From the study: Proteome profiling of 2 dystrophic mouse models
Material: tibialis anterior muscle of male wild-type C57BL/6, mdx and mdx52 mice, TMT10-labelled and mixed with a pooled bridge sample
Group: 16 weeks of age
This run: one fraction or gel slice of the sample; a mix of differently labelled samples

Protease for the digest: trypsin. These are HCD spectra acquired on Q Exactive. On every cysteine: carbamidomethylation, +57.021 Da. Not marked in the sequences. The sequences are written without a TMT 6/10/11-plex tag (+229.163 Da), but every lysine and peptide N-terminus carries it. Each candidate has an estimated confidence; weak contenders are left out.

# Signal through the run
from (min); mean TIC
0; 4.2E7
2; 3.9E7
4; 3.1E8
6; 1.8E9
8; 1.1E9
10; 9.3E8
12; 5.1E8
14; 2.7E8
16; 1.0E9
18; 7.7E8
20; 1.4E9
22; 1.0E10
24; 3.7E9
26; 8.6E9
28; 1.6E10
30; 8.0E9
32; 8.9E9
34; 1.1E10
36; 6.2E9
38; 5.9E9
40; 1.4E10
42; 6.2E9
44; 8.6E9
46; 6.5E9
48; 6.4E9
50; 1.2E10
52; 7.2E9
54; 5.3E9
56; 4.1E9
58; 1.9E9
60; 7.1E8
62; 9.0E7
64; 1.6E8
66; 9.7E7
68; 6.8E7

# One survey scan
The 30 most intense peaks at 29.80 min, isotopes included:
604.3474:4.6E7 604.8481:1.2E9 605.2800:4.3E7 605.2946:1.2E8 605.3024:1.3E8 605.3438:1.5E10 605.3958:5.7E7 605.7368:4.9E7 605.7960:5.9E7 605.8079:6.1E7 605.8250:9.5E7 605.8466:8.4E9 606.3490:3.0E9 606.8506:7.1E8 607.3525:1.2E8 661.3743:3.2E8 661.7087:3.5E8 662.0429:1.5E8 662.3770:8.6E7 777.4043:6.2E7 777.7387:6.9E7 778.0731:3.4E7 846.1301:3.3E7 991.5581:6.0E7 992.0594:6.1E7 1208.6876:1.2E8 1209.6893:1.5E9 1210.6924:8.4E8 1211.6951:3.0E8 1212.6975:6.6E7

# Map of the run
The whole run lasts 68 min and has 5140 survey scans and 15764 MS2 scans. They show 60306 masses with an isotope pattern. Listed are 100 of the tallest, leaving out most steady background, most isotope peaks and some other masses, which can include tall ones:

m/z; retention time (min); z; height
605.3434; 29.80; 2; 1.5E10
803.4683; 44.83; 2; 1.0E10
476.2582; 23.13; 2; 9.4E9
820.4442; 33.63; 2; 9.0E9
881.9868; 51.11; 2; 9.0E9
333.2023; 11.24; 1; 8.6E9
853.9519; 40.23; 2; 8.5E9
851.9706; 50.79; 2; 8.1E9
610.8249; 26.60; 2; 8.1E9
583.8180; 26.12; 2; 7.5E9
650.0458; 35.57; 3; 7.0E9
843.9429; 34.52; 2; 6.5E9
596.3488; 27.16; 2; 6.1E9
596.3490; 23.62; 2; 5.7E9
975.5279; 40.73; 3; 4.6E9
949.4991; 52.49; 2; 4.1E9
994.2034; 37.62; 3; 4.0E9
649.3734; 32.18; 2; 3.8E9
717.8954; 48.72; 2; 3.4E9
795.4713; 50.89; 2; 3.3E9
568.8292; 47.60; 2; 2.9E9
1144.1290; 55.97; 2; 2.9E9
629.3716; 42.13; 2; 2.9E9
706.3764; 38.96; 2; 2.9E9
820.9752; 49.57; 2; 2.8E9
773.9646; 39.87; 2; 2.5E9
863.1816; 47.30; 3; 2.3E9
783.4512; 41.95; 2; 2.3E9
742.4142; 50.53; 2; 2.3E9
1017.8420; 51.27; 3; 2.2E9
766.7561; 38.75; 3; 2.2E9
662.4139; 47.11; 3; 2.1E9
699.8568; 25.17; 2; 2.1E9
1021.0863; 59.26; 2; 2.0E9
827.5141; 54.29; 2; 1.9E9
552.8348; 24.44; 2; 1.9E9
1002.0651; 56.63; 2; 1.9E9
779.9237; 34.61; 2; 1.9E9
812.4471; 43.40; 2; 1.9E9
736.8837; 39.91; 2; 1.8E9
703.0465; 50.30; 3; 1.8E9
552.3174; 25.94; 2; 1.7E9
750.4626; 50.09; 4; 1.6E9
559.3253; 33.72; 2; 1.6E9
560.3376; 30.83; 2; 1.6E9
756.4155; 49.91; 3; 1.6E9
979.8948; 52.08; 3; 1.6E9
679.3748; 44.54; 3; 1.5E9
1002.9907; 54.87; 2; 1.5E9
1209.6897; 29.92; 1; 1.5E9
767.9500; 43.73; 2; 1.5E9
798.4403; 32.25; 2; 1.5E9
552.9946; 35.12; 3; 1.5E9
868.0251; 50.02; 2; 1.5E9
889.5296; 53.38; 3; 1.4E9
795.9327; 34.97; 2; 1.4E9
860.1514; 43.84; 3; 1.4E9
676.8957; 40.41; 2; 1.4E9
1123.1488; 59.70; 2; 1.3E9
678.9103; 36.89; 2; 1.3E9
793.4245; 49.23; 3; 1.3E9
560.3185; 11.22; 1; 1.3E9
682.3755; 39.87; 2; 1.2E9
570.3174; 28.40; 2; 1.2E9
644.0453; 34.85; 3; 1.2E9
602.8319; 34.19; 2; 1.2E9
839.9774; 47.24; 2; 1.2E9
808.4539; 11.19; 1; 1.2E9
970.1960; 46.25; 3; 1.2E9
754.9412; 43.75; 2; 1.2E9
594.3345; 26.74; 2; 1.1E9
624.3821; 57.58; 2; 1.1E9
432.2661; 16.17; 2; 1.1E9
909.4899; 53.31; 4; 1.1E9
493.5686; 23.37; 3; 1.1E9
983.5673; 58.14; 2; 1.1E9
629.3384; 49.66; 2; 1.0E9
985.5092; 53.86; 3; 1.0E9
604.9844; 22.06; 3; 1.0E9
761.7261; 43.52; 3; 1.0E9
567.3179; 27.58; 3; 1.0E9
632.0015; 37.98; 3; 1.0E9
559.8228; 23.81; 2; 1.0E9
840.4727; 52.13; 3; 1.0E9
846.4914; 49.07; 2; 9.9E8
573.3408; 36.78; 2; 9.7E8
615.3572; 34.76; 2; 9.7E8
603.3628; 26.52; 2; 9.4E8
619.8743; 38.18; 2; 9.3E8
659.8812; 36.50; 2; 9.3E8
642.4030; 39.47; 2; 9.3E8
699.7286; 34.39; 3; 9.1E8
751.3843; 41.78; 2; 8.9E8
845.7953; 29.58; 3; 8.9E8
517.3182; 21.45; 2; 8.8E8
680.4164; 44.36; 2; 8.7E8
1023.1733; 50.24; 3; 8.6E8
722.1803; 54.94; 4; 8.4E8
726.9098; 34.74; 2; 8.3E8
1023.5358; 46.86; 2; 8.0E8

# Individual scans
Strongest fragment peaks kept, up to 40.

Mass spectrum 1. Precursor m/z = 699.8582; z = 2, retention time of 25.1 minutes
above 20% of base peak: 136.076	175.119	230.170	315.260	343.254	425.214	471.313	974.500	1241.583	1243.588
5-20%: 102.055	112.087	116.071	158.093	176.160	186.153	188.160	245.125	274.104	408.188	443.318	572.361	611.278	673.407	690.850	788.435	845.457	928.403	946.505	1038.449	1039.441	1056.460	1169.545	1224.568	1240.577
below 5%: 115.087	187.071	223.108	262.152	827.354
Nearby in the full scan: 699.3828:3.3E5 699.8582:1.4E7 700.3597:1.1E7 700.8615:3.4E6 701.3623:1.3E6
Top candidate: LQTESGEYSR
Confidence: 99%
Not ruled out: none close
Protein: Myosin-1 (Myh1, Q5SX40)
Peak identities: immonium E 102.055 | immonium R-NH3 112.087 | immonium Y 136.076 | y1-NH3 158.093 | y1 175.119 | internal GE 187.071 | intact tag 230.170 | y2-NH3 245.125 | y2 262.152 | internal ESG 274.104 | a1 315.260 | b1 343.254 | y3-NH3 408.188 | y3 425.214 | a2 443.318 | b2 471.313 | b3 572.361 | y5 611.278 | precursor-H2O^2 690.850 | b5 788.435 | y7 827.354 | b6 845.457 | y8 928.403 | a7 946.505 | b7 974.500 | y9-H2O 1038.449 | y9-NH3 1039.441 | y9 1056.460

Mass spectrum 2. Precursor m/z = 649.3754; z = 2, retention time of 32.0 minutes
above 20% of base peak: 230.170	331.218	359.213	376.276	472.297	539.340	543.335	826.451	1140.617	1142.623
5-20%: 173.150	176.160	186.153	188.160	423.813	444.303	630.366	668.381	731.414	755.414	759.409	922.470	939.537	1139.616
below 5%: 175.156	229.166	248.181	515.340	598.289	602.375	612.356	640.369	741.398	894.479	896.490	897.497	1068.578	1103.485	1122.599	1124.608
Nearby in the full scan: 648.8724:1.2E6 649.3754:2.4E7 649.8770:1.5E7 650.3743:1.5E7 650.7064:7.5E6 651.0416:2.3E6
Top candidate: EIASEYK
Confidence: 99%
Not ruled out: none close
Protein: Nebulin (Neb, A0A571BF58)
Peak identities: intact tag 230.170 | a1 331.218 | b1 359.213 | y1 376.276 | a2 444.303 | b2 472.297 | a3 515.340 | y2 539.340 | b3 543.335 | a4 602.375 | b4-H2O 612.356 | b4 630.366 | precursor-H2O^2 640.369 | y3 668.381 | a5 731.414 | b5-H2O 741.398 | y4 755.414 | b5 759.409 | y5 826.451 | a6 894.479 | b6 922.470 | y6 939.537

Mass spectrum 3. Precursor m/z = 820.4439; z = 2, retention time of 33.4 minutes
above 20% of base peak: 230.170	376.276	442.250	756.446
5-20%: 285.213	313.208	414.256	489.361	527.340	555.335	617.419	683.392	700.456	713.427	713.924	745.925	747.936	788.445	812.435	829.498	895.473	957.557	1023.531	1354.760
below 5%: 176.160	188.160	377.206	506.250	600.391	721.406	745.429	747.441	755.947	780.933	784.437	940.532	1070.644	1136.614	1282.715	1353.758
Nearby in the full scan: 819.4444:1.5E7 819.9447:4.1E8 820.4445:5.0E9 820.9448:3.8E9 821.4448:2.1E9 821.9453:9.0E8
Top candidate: M[+15.9949]ELQEM[+15.9949]QLK
Confidence: 90%
Not ruled out: none close
Protein: Tropomyosin beta chain (Tpm2, P58774)
Peak identities: intact tag 230.170 | y1 376.276 | b1 377.206 | b2-CH4SO 442.250 | y2 489.361 | b2 506.250 | b3-CH4SO 555.335 | y3-NH3 600.391 | y3 617.419 | b4-CH4SO 683.392 | y4-CH4SO 700.456 | precursor-CH4SO^2 788.445 | b5-CH4SO 812.435 | y5-CH4SO 829.498 | y6-CH4SO 957.557 | y7-CH4SO 1070.644

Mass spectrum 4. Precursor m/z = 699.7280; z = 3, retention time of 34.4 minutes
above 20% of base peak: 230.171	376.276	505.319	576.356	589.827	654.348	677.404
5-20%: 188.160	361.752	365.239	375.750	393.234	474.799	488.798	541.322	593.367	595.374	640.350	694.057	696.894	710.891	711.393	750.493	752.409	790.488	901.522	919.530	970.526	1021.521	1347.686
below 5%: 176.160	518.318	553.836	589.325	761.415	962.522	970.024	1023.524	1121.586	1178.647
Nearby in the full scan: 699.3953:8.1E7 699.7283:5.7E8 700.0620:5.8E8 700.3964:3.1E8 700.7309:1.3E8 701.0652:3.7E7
Top candidate: YKPESDELTAEK
Confidence: 99%
Not ruled out: none close
Protein: Protein disulfide-isomerase (P4hb, P09103)
Peak identities: intact tag 230.171 | a1 365.239 | b2^2 375.750 | y1 376.276 | b1 393.234 | b4^2 488.798 | y2 505.319 | y3 576.356 | b6^2 589.827 | b7^2 654.348 | y4 677.404 | precursor-NH3^3 694.057 | b8^2 710.891 | b8^2 M+1 711.393 | b2 750.493 | b9-H2O^2 752.409 | b9^2 761.415 | y5 790.488 | y6-H2O 901.522 | y6 919.530 | y8 1121.586 | b6 1178.647 | y10 1347.686

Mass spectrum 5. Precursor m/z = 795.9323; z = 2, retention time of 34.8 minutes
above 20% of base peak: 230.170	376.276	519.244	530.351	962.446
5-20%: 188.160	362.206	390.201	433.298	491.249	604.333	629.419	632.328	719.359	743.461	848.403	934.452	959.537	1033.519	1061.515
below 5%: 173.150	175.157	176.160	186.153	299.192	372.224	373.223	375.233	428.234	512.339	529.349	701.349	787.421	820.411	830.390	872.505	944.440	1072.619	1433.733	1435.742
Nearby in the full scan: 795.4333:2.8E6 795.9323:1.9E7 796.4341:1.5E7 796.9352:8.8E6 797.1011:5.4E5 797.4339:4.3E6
Top candidate: CEISENVPGK
Confidence: 99%
Not ruled out: none close
Protein: Myosin-binding protein C, slow-type (Mybpc1, A0A571BEN1)
Peak identities: intact tag 230.170 | a1 362.206 | y1 376.276 | b1 390.201 | y2 433.298 | a2 491.249 | y3-H2O 512.339 | b2 519.244 | y3 530.351 | a3 604.333 | y4 629.419 | b3 632.328 | b4-H2O 701.349 | b4 719.359 | y5 743.461 | precursor-NH3^2 787.421 | a5 820.411 | b5-H2O 830.390 | b5 848.403 | y6 872.505 | a6 934.452 | b6-H2O 944.440 | y7 959.537 | b6 962.446 | a7 1033.519 | b7 1061.515 | y8 1072.619

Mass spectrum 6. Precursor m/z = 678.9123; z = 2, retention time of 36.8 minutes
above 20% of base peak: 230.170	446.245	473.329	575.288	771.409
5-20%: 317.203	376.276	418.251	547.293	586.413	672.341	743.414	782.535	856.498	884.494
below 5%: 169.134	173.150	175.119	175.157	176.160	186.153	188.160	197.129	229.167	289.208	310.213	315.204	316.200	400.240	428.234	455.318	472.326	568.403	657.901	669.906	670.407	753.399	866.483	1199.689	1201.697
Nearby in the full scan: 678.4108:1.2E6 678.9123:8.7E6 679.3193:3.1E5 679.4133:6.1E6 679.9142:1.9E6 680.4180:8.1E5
Top candidate: SEEPVIPK
Confidence: 99%
Not ruled out: none close
Protein: Titin (Ttn, A2ASS6)
Peak identities: internal PV-CO 169.134 | internal PV 197.129 | intact tag 230.170 | a1 289.208 | internal PVI 310.213 | b1 317.203 | y1 376.276 | a2 418.251 | b2-H2O 428.234 | b2 446.245 | y2-H2O 455.318 | y2 473.329 | a3 547.293 | y3-H2O 568.403 | b3 575.288 | y3 586.413 | precursor-H2O^2 669.906 | precursor-H2O^2 M+1 670.407 | b4 672.341 | a5 743.414 | b5-H2O 753.399 | b5 771.409 | y5 782.535 | a6 856.498 | b6-H2O 866.483 | b6 884.494

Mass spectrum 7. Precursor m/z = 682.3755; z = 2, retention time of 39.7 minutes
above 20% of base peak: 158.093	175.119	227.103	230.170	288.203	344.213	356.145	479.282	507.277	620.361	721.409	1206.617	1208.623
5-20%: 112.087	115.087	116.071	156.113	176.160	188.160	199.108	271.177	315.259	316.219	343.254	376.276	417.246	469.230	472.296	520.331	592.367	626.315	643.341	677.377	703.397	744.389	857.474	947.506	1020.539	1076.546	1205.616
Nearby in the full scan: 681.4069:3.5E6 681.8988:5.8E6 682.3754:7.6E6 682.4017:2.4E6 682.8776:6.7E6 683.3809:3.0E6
Top candidate: NYITPEELR
Confidence: 99%
Not ruled out: none close
Protein: Alpha-actinin-3 (Actn3, O88990)
Peak identities: immonium R-NH3 112.087 | y1-NH3 158.093 | y1 175.119 | internal TP 199.108 | internal PE 227.103 | intact tag 230.170 | y2-NH3 271.177 | y2 288.203 | a1 316.219 | b1 344.213 | internal PEE 356.145 | y3 417.246 | internal PEEL 469.230 | a2 479.282 | b2 507.277 | a3 592.367 | b3 620.361 | y5-NH3 626.315 | y5 643.341 | b4-H2O 703.397 | b4 721.409 | y6 744.389 | y7 857.474 | b6 947.506 | y8 1020.539 | b7 1076.546

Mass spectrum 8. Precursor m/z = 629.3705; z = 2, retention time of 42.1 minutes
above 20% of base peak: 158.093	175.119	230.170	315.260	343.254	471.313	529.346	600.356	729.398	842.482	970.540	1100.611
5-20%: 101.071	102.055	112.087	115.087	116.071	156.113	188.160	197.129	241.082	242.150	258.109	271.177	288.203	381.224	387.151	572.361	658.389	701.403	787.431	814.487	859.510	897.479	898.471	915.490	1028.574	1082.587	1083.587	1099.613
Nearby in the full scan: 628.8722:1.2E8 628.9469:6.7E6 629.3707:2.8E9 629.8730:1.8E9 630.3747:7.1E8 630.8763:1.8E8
Top candidate: LQEEIQLR
Confidence: 99%
Not ruled out: none close
Protein: Desmin (Des, P31001)
Peak identities: immonium Q 101.071 | immonium E 102.055 | immonium R-NH3 112.087 | y1-NH3 158.093 | y1 175.119 | intact tag 230.170 | internal IQ 242.150 | internal QE 258.109 | y2-NH3 271.177 | y2 288.203 | a1 315.260 | b1 343.254 | internal QEE 387.151 | b2 471.313 | y4 529.346 | a3 572.361 | b3 600.356 | y5 658.389 | a4 701.403 | b4 729.398 | y6 787.431 | a5 814.487 | b5 842.482 | y7-H2O 897.479 | y7-NH3 898.471 | y7 915.490 | b6 970.540

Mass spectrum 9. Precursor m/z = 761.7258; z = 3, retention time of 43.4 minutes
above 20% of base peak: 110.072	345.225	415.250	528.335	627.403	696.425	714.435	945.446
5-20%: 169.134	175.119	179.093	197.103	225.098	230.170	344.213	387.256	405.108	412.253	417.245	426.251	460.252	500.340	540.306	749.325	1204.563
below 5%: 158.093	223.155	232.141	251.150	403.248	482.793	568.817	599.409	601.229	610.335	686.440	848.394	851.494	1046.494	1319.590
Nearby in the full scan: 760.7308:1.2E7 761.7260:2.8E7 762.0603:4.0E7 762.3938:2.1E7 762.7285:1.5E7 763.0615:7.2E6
Top candidate: NALVSHLDGTTPVCEDIGR
Confidence: 99%
Not ruled out: none close
Protein: Cytochrome b-c1 complex subunit 1, mitochondrial (Uqcrc1, Q9CZ13)
Peak identities: immonium H 110.072 | y1-NH3 158.093 | y1 175.119 | internal SH-CO 197.103 | internal HL-CO 223.155 | internal SH 225.098 | intact tag 230.170 | y2 232.141 | internal HL 251.150 | b1 344.213 | y3 345.225 | a2 387.256 | internal CED 405.108 | b2 415.250 | b6-H2O^2 417.245 | b6^2 426.251 | y4 460.252 | b7^2 482.793 | a3 500.340 | b3 528.335 | b8^2 540.306 | b9^2 568.817 | a4 599.409 | internal PVCED 601.229 | b10-H2O^2 610.335 | b4 627.403 | a5 686.440 | b5-H2O 696.425 | b5 714.435 | y6 749.325 | y7 848.394 | b6 851.494 | y8 945.446 | y9 1046.494 | y11 1204.563 | y12 1319.590

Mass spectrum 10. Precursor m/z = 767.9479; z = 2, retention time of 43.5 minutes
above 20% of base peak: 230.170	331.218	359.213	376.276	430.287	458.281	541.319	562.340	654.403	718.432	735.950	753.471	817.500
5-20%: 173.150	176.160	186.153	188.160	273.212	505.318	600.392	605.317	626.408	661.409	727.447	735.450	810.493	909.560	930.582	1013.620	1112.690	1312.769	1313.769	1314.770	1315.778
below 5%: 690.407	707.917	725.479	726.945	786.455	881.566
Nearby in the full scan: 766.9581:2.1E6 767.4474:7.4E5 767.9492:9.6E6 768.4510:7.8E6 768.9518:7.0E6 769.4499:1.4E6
Top candidate: EVM[+15.9949]IVGVGEK
Confidence: 99%
Not ruled out: none close
Protein: ATP synthase F(1) complex subunit gamma, mitochondrial (Atp5f1c, Q91VR2)
Peak identities: intact tag 230.170 | a1 331.218 | b1 359.213 | y1 376.276 | a2 430.287 | b2 458.281 | y2 505.318 | b3-CH4SO 541.319 | y3 562.340 | b3 605.317 | b4-CH4SO 654.403 | y4 661.409 | y5 718.432 | precursor-CH4SO^2 735.950 | b5-CH4SO 753.471 | b6-CH4SO 810.493 | y6 817.500 | b7-CH4SO 909.560 | y7 930.582 | y8-CH4SO 1013.620 | y9-CH4SO 1112.690

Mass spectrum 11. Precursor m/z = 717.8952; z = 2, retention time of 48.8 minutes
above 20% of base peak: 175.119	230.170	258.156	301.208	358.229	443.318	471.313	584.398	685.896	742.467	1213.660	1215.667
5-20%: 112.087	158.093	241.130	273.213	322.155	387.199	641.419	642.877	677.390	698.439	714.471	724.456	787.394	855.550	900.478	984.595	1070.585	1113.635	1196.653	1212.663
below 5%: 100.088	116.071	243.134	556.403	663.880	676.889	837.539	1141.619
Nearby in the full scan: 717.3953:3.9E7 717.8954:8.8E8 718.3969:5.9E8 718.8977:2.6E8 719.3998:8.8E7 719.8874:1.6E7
Top candidate: AGLLGTLEEM[+15.9949]R
Confidence: 99%
Not ruled out: none close
Protein: Myosin-4 (Myh4, Q5SX39) (or a close relative)
Peak identities: immonium R-NH3 112.087 | y1-NH3 158.093 | y1 175.119 | intact tag 230.170 | internal LE 243.134 | y2-CH4SO 258.156 | a1 273.213 | b1 301.208 | y2 322.155 | b2 358.229 | y3-CH4SO 387.199 | a3 443.318 | b3 471.313 | a4 556.403 | b4 584.398 | b5 641.419 | precursor-CH4SO^2 685.896 | a6 714.471 | b6-H2O 724.456 | b6 742.467 | y7-CH4SO 787.394 | b7-H2O 837.539 | b7 855.550 | y8-CH4SO 900.478 | b8 984.595 | y10-CH4SO 1070.585 | b9 1113.635

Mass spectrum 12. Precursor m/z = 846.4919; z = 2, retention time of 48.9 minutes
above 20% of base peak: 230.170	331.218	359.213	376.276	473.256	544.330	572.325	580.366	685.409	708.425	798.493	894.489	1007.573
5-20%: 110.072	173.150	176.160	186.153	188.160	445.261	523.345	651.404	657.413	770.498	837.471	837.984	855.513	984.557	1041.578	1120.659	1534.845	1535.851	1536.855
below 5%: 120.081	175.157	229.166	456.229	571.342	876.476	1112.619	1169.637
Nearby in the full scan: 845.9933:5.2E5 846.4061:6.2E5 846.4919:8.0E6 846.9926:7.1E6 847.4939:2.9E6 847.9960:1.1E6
Top candidate: ENVLIGEGAGFK
Confidence: 99%
Not ruled out: none close
Protein: Medium-chain specific acyl-CoA dehydrogenase, mitochondrial (Acadm, P45952)
Peak identities: immonium F 120.081 | intact tag 230.170 | a1 331.218 | b1 359.213 | y1 376.276 | a2 445.261 | b2-NH3 456.229 | b2 473.256 | y2 523.345 | a3 544.330 | b3 572.325 | y3 580.366 | y4 651.404 | a4 657.413 | b4 685.409 | y5 708.425 | a5 770.498 | b5 798.493 | y6 837.471 | precursor-NH3^2 837.984 | b6 855.513 | y7-H2O 876.476 | y7 894.489 | b7 984.557 | y8 1007.573 | b8 1041.578 | b9 1112.619 | y9 1120.659 | b10 1169.637

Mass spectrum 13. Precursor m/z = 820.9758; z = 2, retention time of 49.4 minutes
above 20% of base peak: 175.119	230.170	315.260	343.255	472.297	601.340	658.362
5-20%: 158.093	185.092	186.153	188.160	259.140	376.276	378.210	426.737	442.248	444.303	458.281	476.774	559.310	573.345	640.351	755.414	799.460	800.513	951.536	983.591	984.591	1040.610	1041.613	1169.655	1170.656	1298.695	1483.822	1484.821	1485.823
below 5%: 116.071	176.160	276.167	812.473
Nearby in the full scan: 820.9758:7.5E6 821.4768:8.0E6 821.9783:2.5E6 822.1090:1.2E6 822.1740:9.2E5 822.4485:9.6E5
Top candidate: LEEGPPVTTVLTR
Confidence: 99%
Not ruled out: none close
Protein: Pyruvate dehydrogenase E1 component subunit alpha, somatic form, mitochondrial (Pdha1, P35486)
Peak identities: y1-NH3 158.093 | y1 175.119 | intact tag 230.170 | y2-NH3 259.140 | y2 276.167 | a1 315.260 | b1 343.255 | a2 444.303 | b2 472.297 | a3 573.345 | b3 601.340 | b4-H2O 640.351 | b4 658.362 | b5 755.414 | b7 951.536 | y9 983.591 | y9 M+1 984.591 | y10 1040.610 | y10 M+1 1041.613 | y11 1169.655 | y11 M+1 1170.656 | y12 1298.695

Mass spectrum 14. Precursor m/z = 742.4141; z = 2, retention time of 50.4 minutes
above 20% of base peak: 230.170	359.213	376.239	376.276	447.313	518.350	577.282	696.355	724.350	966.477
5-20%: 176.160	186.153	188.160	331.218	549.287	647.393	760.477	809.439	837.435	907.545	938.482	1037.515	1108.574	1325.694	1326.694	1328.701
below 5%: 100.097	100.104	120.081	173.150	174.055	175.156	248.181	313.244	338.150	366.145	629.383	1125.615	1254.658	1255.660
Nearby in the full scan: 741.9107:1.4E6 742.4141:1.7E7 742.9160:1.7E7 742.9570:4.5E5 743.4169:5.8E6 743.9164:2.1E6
Top candidate: EW[+31.9898]FLEAAK
Confidence: 90%
Not ruled out: none close
Protein: Glucose-6-phosphate isomerase (Gpi, P06745)
Peak identities: immonium F 120.081 | intact tag 230.170 | a1 331.218 | internal W[+31.9898]F-CO 338.150 | b1 359.213 | internal W[+31.9898]F 366.145 | y1 376.276 | y2 447.313 | y3 518.350 | a2 549.287 | b2 577.282 | y4-H2O 629.383 | y4 647.393 | a3 696.355 | b3 724.350 | y5 760.477 | a4 809.439 | b4 837.435 | y6 907.545 | a5 938.482 | b5 966.477 | b6 1037.515 | y7 1125.615

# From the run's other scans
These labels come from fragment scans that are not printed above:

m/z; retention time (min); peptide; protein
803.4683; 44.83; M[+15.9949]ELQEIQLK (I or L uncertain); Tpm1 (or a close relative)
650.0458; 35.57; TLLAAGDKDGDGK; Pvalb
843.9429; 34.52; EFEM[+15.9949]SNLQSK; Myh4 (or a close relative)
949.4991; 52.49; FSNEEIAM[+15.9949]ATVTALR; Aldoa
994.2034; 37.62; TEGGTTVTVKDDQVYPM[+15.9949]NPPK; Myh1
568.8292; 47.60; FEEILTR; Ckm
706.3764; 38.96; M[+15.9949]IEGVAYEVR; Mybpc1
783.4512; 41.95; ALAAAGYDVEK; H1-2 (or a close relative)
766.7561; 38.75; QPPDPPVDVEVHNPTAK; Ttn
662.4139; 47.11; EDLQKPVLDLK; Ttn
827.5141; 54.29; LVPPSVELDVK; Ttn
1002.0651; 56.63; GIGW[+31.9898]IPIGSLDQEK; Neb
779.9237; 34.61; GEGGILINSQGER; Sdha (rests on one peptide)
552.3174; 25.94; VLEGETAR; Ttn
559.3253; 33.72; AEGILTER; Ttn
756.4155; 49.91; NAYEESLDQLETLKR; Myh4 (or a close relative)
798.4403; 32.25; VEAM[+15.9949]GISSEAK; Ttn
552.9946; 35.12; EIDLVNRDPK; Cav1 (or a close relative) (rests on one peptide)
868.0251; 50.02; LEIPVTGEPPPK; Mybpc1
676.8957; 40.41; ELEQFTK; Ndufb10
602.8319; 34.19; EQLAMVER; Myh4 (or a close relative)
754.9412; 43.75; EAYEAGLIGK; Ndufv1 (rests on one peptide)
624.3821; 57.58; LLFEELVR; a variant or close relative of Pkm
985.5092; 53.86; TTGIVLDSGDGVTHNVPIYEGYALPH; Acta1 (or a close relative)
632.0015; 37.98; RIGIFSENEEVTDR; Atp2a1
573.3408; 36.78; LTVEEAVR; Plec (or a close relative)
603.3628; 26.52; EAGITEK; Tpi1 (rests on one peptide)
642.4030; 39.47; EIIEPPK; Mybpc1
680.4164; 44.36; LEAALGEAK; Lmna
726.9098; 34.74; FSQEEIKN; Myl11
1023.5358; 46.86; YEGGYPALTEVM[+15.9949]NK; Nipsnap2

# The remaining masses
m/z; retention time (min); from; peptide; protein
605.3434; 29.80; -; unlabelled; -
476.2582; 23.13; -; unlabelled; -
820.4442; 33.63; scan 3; M[+15.9949]ELQEM[+15.9949]QLK; Tpm2
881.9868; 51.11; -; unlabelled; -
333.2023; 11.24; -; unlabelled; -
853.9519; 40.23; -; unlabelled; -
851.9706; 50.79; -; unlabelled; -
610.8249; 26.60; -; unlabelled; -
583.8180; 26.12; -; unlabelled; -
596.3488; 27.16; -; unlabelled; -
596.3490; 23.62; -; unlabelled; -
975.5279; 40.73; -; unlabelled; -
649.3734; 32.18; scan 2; EIASEYK; Neb
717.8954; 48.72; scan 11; AGLLGTLEEM[+15.9949]R; Myh4 (or a close relative)
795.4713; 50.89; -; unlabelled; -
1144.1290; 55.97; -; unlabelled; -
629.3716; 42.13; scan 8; LQEEIQLR; Des
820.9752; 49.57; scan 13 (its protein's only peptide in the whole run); LEEGPPVTTVLTR; Pdha1 (rests on one peptide)
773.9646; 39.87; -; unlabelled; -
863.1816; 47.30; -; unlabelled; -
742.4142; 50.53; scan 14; EW[+31.9898]FLEAAK; Gpi
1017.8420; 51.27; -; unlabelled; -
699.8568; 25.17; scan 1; LQTESGEYSR; Myh1
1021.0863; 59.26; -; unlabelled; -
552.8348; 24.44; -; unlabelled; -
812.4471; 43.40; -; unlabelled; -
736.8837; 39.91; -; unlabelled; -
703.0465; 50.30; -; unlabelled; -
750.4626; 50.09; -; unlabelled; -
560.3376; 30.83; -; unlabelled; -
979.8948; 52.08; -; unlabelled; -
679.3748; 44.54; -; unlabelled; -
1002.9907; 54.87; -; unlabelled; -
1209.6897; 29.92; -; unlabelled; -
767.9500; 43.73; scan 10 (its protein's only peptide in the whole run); EVM[+15.9949]IVGVGEK; Atp5f1c (rests on one peptide)
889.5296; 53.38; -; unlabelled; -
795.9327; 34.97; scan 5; CEISENVPGK; Mybpc1
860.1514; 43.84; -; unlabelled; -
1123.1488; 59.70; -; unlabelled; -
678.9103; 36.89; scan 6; SEEPVIPK; Ttn
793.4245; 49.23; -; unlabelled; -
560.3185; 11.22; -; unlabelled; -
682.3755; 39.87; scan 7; NYITPEELR; Actn3
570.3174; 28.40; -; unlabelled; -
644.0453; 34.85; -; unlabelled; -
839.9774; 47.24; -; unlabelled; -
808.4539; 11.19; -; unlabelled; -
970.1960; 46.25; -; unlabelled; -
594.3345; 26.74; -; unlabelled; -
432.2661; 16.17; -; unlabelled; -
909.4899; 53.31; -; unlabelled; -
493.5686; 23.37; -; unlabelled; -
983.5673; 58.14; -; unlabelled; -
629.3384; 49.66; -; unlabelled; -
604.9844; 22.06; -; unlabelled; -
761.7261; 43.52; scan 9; NALVSHLDGTTPVCEDIGR; Uqcrc1
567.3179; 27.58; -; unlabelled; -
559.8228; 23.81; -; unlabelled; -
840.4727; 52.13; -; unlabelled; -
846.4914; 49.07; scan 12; ENVLIGEGAGFK; Acadm
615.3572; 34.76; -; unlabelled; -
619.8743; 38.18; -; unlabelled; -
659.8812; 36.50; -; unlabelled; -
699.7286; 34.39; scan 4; YKPESDELTAEK; P4hb
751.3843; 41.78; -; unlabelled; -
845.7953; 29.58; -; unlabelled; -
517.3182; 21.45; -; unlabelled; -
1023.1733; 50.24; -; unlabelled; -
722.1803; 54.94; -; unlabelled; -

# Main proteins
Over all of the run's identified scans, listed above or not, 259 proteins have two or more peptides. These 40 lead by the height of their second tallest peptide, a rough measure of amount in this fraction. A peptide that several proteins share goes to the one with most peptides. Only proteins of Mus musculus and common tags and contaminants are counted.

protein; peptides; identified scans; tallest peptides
Myosin-4 (Myh4, Q5SX39); 103; 193; 6.5E9 3.4E9 1.7E9
Titin (Ttn, A2ASS6); 221; 292; 2.2E9 2.1E9 1.9E9
Myosin-1 (Myh1, Q5SX40); 29; 53; 4.0E9 2.1E9 2.6E8
Nebulin (Neb, A0A571BF58); 61; 78; 3.8E9 1.9E9 7.4E8
Myosin-binding protein C, slow-type (Mybpc1, A0A571BEN1); 12; 18; 2.9E9 1.5E9 1.4E9
Actin, alpha skeletal muscle (Acta1, P68134) (or a close relative); 9; 23; 3.6E9 1.0E9 2.2E8
Myosin regulatory light chain 11 (Myl11, P97457); 13; 21; 8.3E8 4.2E8 4.0E8
Alpha-actinin-3 (Actn3, O88990); 20; 28; 1.2E9 3.8E8 1.9E8
Tropomyosin alpha-1 chain (Tpm1, P58771); 23; 57; 1.0E10 3.7E8 2.4E8
Myosin-2 (Myh2, G3UW82); 3; 6; 4.4E8 3.3E8 2.2E6
Sarcoplasmic/endoplasmic reticulum calcium ATPase 1 (Atp2a1, Q8R429); 17; 23; 1.0E9 3.2E8 2.6E8
Albumin (Alb, P07724); 6; 8; 6.5E8 2.9E8 7.4E7
Prelamin-A/C (Lmna, P48678); 6; 7; 8.7E8 2.6E8 1.9E7
Myomesin-3 (Myom3, A2ABU4); 5; 7; 2.6E8 2.0E8 1.2E8
Troponin T, fast skeletal muscle (Tnnt3, Q9QZ47); 8; 10; 2.2E8 1.8E8 2.6E7
Fructose-bisphosphate aldolase A (Aldoa, P05064); 14; 33; 4.1E9 1.7E8 6.3E7
Desmin (Des, P31001); 11; 14; 2.9E9 1.6E8 5.3E7
Protein disulfide-isomerase (P4hb, P09103); 3; 4; 9.1E8 1.6E8 5.5E6
Creatine kinase M-type (Ckm, P07310); 13; 27; 2.9E9 1.5E8 4.1E7
Obscurin (Obscn, A2AAJ9); 17; 21; 2.2E8 1.3E8 7.5E7
Protein kinase C and casein kinase II substrate protein 3 (Pacsin3, Q99JB8); 2; 3; 3.2E8 1.3E8
Myomesin 2 (Myom2, Q14BI5); 13; 25; 1.2E8 1.1E8 1.1E8
Myosin-binding protein C, fast-type (Mybpc2, Q5XKE0); 8; 11; 2.2E8 1.1E8 9.8E7
Glyceraldehyde-3-phosphate dehydrogenase (Gapdh, P16858); 3; 7; 1.7E8 1.0E8 1.0E8
Malate dehydrogenase, mitochondrial (Mdh2, P08249); 5; 6; 1.2E8 1.0E8 9.5E7
2,4-dienoyl-CoA reductase [(3E)-enoyl-CoA-producing], mitochondrial (Decr1, Q9CQ62); 2; 5; 2.8E8 1.0E8
Cytosolic 5'-nucleotidase 3A (Nt5c3a, Q9D020); 2; 2; 2.4E8 1.0E8
L-lactate dehydrogenase A chain (Ldha, P06151); 4; 5; 2.0E8 9.7E7 2.6E7
Glutathione S-transferase Mu 2 (Gstm2, P15626); 3; 4; 1.5E8 9.5E7 6.0E6
Myosin light chain 1/3, skeletal muscle isoform (Myl1, P05977); 10; 13; 2.5E8 9.0E7 8.6E7
Tropomyosin beta chain (Tpm2, P58774); 16; 36; 9.0E9 8.1E7 7.1E7
Elongation factor 2 (Eef2, P58252); 5; 7; 1.1E8 8.1E7 8.3E6
Protein-L-isoaspartate(D-aspartate) O-methyltransferase (Pcmt1, P23506); 2; 4; 8.9E7 6.5E7
Hexokinase-2 (Hk2, O08528); 3; 3; 2.7E8 6.4E7 1.0E6
Phosphoglycerate mutase 2 (Pgam2, O70250); 2; 2; 1.0E8 6.4E7
Myomesin-1 (Myom1, Q62234); 14; 15; 8.1E7 6.0E7 4.0E7
Troponin C, skeletal muscle (Tnnc2, P20801); 6; 12; 8.8E7 5.9E7 2.1E7
2-oxoglutarate dehydrogenase complex component E1 (Ogdh, Q60597); 5; 6; 7.7E7 5.8E7 6.1E6
Parvalbumin alpha (Pvalb, P32848); 7; 33; 7.0E9 5.7E7 1.5E7
Glucose-6-phosphate isomerase (Gpi, P06745); 5; 9; 2.3E9 5.7E7 3.1E7